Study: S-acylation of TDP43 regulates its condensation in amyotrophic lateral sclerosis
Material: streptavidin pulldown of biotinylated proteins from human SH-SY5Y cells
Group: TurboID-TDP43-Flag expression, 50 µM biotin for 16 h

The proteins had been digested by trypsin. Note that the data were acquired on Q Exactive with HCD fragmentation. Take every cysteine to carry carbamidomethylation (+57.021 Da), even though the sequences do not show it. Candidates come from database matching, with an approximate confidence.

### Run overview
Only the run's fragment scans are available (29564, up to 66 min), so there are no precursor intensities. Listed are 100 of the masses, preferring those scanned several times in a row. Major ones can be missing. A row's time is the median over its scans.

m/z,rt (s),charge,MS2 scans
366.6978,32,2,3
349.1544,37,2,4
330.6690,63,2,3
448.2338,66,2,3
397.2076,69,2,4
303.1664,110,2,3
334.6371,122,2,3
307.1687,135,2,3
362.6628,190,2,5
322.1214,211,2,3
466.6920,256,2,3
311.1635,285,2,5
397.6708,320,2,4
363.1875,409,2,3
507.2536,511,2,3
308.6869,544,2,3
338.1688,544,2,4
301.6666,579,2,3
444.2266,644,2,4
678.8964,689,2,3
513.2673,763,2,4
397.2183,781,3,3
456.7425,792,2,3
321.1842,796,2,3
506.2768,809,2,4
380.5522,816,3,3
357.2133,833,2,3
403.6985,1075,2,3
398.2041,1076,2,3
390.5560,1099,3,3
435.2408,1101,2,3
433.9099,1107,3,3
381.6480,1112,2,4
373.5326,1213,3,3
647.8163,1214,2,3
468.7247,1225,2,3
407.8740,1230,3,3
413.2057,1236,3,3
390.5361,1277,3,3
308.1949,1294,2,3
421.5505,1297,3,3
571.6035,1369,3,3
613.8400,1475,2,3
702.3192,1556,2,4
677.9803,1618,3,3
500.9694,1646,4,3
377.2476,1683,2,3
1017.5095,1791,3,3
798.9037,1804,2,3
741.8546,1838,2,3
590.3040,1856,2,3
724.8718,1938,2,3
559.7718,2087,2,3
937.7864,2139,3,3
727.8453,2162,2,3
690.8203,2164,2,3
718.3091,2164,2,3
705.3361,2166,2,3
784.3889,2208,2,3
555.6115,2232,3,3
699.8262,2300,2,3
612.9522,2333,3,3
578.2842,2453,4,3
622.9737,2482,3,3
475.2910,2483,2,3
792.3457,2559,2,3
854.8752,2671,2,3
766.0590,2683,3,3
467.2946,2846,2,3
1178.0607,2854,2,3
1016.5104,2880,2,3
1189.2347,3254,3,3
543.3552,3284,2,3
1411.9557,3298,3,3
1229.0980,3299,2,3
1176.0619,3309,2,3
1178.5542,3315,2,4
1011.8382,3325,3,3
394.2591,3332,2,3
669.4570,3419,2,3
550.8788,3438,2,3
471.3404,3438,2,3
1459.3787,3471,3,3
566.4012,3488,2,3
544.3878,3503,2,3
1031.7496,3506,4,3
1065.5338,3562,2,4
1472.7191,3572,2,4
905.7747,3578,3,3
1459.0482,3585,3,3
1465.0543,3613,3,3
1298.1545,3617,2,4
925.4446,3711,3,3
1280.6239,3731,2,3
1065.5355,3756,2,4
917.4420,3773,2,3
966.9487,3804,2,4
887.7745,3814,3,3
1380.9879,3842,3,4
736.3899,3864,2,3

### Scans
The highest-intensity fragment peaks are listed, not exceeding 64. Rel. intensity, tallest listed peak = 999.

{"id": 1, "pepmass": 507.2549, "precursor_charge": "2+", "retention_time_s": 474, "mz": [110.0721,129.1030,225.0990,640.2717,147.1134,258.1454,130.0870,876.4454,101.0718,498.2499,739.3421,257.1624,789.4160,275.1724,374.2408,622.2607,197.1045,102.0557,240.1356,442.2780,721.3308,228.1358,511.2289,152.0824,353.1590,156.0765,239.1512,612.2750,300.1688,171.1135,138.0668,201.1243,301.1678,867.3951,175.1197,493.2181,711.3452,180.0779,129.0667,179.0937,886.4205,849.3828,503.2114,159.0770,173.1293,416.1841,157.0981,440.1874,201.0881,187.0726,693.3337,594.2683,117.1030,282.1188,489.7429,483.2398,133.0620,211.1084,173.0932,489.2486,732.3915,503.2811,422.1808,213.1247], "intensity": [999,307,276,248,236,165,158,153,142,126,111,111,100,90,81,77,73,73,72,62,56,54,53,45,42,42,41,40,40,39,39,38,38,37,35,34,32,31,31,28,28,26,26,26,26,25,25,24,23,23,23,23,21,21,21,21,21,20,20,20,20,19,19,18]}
Interpreted peaks: y1 (147.1134); y2 (275.1724); y3 (374.2408); y4 (503.2811); y7 (732.3915); y8 (789.4160); y9 (876.4454); b2 (225.0990); b3 (282.1188); b4 (353.1590); b5 (440.1874); b6 (511.2289); b7 (640.2717); b8 (739.3421); b9 (867.3951); y1-18 (129.1030); y1-17 (130.0870); y2-18 (257.1624); y2-17 (258.1454); b5-18 (422.1808); b6-18 (493.2181); b7-18 (622.2607); b8-18 (721.3308); b9-18 (849.3828); a2 (197.1045); a7 (612.2750); a8 (711.3452); precursor-18(2+) (498.2499); int(GA) (129.0667); int(AS) (159.0770); int(AE-28) (173.0932); int(AE) (201.0881); int(VQ) (228.1358); imm. Q (101.0718); imm. E (102.0557); imm. H (110.0721)
Match: HSGASAEVQK (prob. 99%)

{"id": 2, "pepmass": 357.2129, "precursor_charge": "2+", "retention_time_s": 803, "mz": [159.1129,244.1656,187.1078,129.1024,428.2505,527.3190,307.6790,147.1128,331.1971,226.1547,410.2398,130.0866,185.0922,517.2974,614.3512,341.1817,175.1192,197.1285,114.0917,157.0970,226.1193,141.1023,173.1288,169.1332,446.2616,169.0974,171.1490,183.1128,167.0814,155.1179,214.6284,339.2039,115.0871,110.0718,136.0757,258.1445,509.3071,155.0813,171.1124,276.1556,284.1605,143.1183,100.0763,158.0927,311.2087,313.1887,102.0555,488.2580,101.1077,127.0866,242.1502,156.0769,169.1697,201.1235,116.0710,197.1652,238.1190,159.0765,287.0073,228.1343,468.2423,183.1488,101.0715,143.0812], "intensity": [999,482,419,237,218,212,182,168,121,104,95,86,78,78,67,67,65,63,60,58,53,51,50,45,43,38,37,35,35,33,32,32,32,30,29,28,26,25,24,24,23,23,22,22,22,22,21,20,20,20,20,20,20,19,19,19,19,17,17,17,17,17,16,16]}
Interpreted peaks: y1 (147.1128); y2 (276.1556); y4 (446.2616); y5 (517.2974); y6 (614.3512); y6(2+) (307.6790); b2 (197.1285); y1-18 (129.1024); y1-17 (130.0866); y2-18 (258.1445); y4-18 (428.2505); y4-18(2+) (214.6284); a2 (169.1332); int(PAG) (226.1193); int(AGL) (242.1502); int(PAGL) (339.2039); int(PAGLE) (468.2423); imm. K (101.1077); imm. E (102.0555)
Match: VPAGLEK (prob. 95%)

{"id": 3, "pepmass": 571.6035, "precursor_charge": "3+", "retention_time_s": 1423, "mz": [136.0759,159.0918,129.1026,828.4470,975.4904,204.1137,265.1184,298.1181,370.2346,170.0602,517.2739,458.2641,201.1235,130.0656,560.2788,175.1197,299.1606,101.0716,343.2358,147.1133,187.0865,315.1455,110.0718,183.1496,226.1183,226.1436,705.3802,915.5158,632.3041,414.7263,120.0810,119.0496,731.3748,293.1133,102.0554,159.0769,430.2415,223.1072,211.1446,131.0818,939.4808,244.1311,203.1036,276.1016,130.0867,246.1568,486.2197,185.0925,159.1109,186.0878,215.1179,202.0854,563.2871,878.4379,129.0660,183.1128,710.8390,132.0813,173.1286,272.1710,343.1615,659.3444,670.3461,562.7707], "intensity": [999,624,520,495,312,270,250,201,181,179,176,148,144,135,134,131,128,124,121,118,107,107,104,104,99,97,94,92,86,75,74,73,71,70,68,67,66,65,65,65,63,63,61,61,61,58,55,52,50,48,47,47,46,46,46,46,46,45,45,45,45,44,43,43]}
Interpreted peaks: y1 (175.1197); y4 (430.2415); y5 (517.2739); y6 (632.3041); y7 (731.3748); y8 (878.4379); y9 (975.4904); y13(2+) (710.8390); b2 (293.1133); a2 (265.1184); int(SPAS) (343.1615); imm. E (102.0554); imm. F (120.0810); imm. Y (136.0759)
Match: YEDSDKPFVDSPASR (prob. 90%)

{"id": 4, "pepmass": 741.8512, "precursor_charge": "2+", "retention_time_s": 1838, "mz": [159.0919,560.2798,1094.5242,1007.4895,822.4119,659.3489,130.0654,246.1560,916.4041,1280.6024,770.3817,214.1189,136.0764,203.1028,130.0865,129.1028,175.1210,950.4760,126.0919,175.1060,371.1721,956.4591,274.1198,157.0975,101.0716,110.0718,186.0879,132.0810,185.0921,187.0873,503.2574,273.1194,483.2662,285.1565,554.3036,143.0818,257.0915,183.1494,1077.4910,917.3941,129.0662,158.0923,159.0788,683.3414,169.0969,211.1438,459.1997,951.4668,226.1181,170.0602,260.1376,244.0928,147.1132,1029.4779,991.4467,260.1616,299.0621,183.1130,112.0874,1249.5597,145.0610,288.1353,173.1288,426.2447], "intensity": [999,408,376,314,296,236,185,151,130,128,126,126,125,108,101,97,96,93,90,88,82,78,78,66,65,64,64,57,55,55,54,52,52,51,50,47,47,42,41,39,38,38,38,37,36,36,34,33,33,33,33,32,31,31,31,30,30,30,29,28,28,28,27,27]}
Interpreted peaks: y1 (175.1210); y2 (246.1560); y5 (503.2574); y6 (560.2798); y7 (659.3489); y8 (822.4119); y9 (950.4760); y10 (1007.4895); y11 (1094.5242); y12 (1280.6024); b2 (203.1028); y1-17 (158.0923); y11-17 (1077.4910); b2-18 (185.0921); b3-18 (371.1721); a2 (175.1060); int(GA) (129.0662); int(VG-28) (129.1028); int(SG) (145.0610); int(VG) (157.0975); int(GQ) (186.0879); int(VGG) (214.1189); int(TW-28) (260.1376); int(SGQ) (273.1194); int(WS) (274.1198); int(VGGA) (285.1565); int(TW) (288.1353); int(WSGQ) (459.1997); imm. Q (101.0716); imm. R-17 (112.0874); imm. Y (136.0764); imm. W (159.0919)
Match: TTWSGQYVGGAEAR (prob. 99%)

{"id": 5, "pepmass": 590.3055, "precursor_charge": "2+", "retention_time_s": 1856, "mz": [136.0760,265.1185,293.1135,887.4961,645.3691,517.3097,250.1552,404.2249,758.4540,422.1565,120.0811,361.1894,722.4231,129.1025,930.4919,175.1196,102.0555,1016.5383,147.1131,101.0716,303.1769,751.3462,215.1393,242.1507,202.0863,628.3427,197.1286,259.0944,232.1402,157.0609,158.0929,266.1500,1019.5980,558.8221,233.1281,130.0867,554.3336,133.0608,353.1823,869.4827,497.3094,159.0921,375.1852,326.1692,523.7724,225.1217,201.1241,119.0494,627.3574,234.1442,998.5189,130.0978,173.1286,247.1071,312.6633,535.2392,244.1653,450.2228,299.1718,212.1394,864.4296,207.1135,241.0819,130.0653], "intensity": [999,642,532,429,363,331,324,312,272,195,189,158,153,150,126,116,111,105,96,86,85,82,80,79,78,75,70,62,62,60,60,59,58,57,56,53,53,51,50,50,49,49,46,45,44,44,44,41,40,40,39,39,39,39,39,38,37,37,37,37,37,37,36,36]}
Interpreted peaks: y1 (175.1196); y2 (232.1402); y3 (303.1769); y4 (404.2249); y5 (517.3097); y6 (645.3691); y7 (758.4540); y8 (887.4961); y9 (1016.5383); b2 (293.1135); b3 (422.1565); b4 (535.2392); y1-17 (158.0929); y5-18(2+) (250.1552); y6-18 (627.3574); y6-17 (628.3427); y8-18 (869.4827); y9-18 (998.5189); a2 (265.1185); int(IT-18) (197.1286); int(IT) (215.1393); int(EE-18) (241.0819); int(LQ) (242.1507); int(EE) (259.0944); imm. Q (101.0716); imm. E (102.0555); imm. Y (136.0760)
Match: YEELQITAGR (prob. 99%)

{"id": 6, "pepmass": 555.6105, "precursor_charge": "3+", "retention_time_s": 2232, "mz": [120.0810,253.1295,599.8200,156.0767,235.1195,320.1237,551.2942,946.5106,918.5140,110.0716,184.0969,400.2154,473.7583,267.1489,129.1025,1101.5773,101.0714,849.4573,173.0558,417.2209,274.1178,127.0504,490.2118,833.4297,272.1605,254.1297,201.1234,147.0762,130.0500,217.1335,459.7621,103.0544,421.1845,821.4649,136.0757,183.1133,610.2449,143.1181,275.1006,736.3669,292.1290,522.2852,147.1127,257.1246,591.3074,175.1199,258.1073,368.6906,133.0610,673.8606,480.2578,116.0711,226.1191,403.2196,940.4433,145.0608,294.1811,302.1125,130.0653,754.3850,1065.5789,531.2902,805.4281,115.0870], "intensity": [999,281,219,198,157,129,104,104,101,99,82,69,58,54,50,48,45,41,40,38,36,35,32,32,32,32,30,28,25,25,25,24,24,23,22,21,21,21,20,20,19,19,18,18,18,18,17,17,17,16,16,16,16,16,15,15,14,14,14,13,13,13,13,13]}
Interpreted peaks: y1 (156.0767); y2 (253.1295); y9 (1101.5773); y9(2+) (551.2942); y10(2+) (599.8200); b2 (173.0558); b3 (320.1237); y2-18 (235.1195); y10-17(2+) (591.3074); b3-18 (302.1125); a2 (145.0608); a3 (292.1290); int(PQ) (226.1191); int(QQ) (257.1246); int(PPER) (480.2578); imm. Q (101.0714); imm. H (110.0716); imm. F (120.0810)
Match: GDFFPPERPQQLPH (prob. 85%); or something unlisted (prob. 15%)

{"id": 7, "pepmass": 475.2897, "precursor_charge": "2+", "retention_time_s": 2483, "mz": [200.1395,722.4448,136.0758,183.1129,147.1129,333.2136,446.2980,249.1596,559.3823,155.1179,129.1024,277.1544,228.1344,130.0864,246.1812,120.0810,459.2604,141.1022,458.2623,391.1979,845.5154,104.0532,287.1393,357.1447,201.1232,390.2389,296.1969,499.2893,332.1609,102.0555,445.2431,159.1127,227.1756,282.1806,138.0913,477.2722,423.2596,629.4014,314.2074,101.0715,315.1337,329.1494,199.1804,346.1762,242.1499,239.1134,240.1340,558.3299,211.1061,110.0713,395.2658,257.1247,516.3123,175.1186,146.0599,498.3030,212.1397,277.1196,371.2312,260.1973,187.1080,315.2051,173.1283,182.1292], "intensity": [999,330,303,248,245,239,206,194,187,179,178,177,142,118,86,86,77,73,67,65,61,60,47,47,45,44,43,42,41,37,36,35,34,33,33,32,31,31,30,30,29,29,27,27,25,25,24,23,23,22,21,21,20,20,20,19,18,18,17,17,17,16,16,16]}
Interpreted peaks: y1 (147.1129); y2 (246.1812); y3 (333.2136); y4 (446.2980); y5 (559.3823); y6 (722.4448); b2 (228.1344); b3 (391.1979); y1-18 (129.1024); y1-17 (130.0864); y3-18 (315.2051); b2-17 (211.1061); a2 (200.1395); int(SV-28) (159.1127); int(IS-28) (173.1283); int(IS-18) (183.1129); int(SV) (187.1080); int(II-28) (199.1804); int(IS) (201.1232); int(II) (227.1756); int(LY-28) (249.1596); int(LY) (277.1544); int(IIS-18) (296.1969); int(IIS) (314.2074); int(LYI) (390.2389); int(YIIS) (477.2722); imm. Y (136.0758)
Match: NLYIISVK (prob. 99%)

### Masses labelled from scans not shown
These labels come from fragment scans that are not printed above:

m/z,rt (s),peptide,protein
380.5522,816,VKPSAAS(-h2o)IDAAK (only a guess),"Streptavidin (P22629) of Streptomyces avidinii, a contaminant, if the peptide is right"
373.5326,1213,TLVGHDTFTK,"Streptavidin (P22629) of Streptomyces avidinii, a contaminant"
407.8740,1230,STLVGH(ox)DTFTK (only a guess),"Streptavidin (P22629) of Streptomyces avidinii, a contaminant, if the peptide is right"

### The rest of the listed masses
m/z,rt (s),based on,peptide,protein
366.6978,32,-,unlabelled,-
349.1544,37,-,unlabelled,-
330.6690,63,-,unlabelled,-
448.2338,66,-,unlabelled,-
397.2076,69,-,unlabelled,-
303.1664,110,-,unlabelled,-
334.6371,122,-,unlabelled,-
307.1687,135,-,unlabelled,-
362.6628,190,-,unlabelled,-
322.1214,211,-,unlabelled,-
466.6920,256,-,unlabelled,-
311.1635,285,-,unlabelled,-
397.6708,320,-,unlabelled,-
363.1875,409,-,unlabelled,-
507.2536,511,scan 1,HSGASAEVQK,DNAJC7
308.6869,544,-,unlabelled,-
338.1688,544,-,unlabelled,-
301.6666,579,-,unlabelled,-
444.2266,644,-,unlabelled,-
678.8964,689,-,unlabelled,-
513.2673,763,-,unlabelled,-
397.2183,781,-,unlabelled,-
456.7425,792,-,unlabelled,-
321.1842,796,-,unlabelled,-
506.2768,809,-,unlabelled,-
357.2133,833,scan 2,VPAGLEK,DDT (or a close relative)
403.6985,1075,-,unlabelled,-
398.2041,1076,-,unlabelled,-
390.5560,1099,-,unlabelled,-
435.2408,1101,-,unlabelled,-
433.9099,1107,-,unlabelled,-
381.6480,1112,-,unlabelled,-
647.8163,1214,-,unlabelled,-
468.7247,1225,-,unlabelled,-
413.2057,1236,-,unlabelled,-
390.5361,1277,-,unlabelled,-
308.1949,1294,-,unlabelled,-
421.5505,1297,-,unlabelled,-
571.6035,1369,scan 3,YEDSDKPFVDSPASR,PCF11
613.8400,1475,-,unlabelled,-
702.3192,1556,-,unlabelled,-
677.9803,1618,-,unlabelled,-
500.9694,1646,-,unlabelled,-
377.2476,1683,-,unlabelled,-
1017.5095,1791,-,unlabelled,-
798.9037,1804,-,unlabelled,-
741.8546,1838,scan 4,TTWSGQYVGGAEAR,"Streptavidin (P22629) of Streptomyces avidinii, a contaminant"
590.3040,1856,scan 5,YEELQITAGR,"KRT1 (or a close relative), a contaminant"
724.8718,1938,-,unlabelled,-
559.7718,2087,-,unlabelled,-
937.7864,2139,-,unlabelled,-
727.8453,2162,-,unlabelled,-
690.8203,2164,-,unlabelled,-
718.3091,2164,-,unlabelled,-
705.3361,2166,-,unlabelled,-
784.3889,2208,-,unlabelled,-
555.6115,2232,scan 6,GDFFPPERPQQLPH,HNRNPM
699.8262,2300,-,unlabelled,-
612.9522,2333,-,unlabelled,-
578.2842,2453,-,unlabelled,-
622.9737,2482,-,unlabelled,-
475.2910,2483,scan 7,NLYIISVK,RPL23
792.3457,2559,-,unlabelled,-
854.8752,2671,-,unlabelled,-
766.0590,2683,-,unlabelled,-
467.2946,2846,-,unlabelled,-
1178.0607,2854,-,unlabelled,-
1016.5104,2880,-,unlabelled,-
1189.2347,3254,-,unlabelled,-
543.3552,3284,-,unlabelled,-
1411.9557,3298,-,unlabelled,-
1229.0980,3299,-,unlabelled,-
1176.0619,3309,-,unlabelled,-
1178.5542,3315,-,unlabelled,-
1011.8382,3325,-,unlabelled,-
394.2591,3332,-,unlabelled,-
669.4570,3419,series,"likely a PEG-type polymer or detergent, one of a series with steps of C2H4O",-
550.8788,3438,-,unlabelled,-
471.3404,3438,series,"likely a PEG-type polymer or detergent, one of a series with steps of C2H4O",-
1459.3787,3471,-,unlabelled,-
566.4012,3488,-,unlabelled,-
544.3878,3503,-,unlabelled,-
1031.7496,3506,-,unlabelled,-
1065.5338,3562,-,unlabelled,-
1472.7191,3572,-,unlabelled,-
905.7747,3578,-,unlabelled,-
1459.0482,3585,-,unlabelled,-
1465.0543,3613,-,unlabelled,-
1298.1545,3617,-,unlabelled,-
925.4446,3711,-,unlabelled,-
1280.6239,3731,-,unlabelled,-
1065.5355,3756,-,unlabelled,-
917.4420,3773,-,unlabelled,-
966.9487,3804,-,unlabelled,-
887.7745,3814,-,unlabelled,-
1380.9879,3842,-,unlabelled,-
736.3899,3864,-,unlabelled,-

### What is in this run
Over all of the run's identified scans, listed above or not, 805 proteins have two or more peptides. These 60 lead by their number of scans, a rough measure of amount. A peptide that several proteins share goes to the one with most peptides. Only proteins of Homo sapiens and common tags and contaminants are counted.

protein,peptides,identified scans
"Streptavidin (P22629, Streptomyces avidinii), a common contaminant",78,642
"DNA-dependent protein kinase catalytic subunit (PRKDC, P78527)",114,122
"Neuroblast differentiation-associated protein AHNAK (AHNAK, Q09666)",113,121
"Heat shock 70 kDa protein 1A (HSPA1A, P0DMV8)",60,118
"Filamin-A (FLNA, P21333)",89,102
"Heterogeneous nuclear ribonucleoprotein M (HNRNPM, P52272)",43,78
"Keratin, type II cytoskeletal 1 (KRT1, P04264), a common contaminant",49,63
"Trypsin (P00761, Sus scrofa), a common contaminant",22,63
"Heat shock cognate 71 kDa protein (HSPA8, P11142)",35,62
"Clathrin heavy chain 1 (CLTC, Q00610)",46,56
"Cytoplasmic dynein 1 heavy chain 1 (DYNC1H1, Q14204)",55,55
"Keratin, type II cytoskeletal 8 (KRT8, P05787)",27,53
"Keratin, type I cytoskeletal 18 (KRT18, P05783)",30,52
"Tubulin beta chain (TUBB, P07437)",29,52
"Keratin, type I cytoskeletal 9 (KRT9, P35527), a common contaminant",31,51
"Tubulin alpha-1B chain (TUBA1B, P68363) (or a close relative)",34,47
"Keratin, type I cytoskeletal 10 (KRT10, P13645), a common contaminant",34,47
"Nuclear mitotic apparatus protein 1 (NUMA1, Q14980)",40,43
"Heterogeneous nuclear ribonucleoprotein U (HNRNPU, Q00839)",31,43
"Far upstream element-binding protein 2 (KHSRP, Q92945)",29,40
"U5 small nuclear ribonucleoprotein 200 kDa helicase (SNRNP200, O75643)",35,39
"Matrin-3 (MATR3, P43243)",27,39
"T-complex protein 1 subunit theta (CCT8, P50990)",30,37
"Chromodomain-helicase-DNA-binding protein 4 (CHD4, Q14839)",31,35
"DNA replication licensing factor MCM7 (MCM7, P33993)",28,34
"Heterogeneous nuclear ribonucleoprotein F (HNRNPF, P52597)",22,34
"Epiplakin (EPPK1, P58107)",32,33
"E3 SUMO-protein ligase RanBP2 (RANBP2, P49792)",32,32
"Fatty acid synthase (FASN, P49327)",31,32
"Eukaryotic translation initiation factor 4 gamma 1 (EIF4G1, Q04637)",29,32
"Multifunctional protein CAD (CAD, P27708)",31,31
"Probable ATP-dependent RNA helicase DDX5 (DDX5, P17844)",26,31
"Transcription intermediary factor 1-beta (TRIM28, Q13263)",22,31
"Heterogeneous nuclear ribonucleoprotein A1 (HNRNPA1, P09651) (or a close relative)",17,31
"Host cell factor 1 (HCFC1, P51610)",27,29
"Acetyl-CoA carboxylase 1 (ACACA, Q13085)",26,28
"DNA replication licensing factor MCM6 (MCM6, Q14566)",25,28
"Keratin, type II cytoskeletal 2 epidermal (KRT2, P35908), a common contaminant",24,27
"General transcription factor II-I (GTF2I, P78347)",25,26
"T-complex protein 1 subunit alpha (TCP1, P17987)",24,26
"ATP-dependent RNA helicase DHX15 (DHX15, O43143)",22,26
"Heat shock protein HSP 90-beta (HSP90AB1, P08238)",22,26
"Pre-mRNA-processing-splicing factor 8 (PRPF8, Q6P2Q9)",24,25
"Myosin-9 (MYH9, P35579)",24,25
"DNA replication licensing factor MCM4 (MCM4, P33991)",21,25
"Probable ATP-dependent RNA helicase DDX46 (DDX46, Q7L014)",21,25
"Annexin A1 (ANXA1, P04083)",20,25
"Far upstream element-binding protein 1 (FUBP1, Q96AE4)",19,25
"Pre-mRNA-processing factor 6 (PRPF6, O94906)",23,24
"Ubiquitin carboxyl-terminal hydrolase 7 (USP7, Q93009)",22,24
"Elongation factor 1-alpha 1 (EEF1A1, P68104) (or a close relative)",21,24
"Pyruvate carboxylase, mitochondrial (PC, P11498)",23,23
"Splicing factor 3B subunit 1 (SF3B1, O75533)",22,23
"Stalled ribosome sensor GCN1 (GCN1, Q92616)",22,22
"Nucleoprotein TPR (TPR, P12270)",22,22
"Splicing factor 3B subunit 2 (SF3B2, Q13435)",19,22
"Vimentin (VIM, P08670)",18,22
"ADP/ATP translocase 2 (SLC25A5, P05141)",17,22
"Small ribosomal subunit protein uS3 (RPS3, P23396)",15,22
"CCR4-NOT transcription complex subunit 1 (CNOT1, A5YKK6)",21,21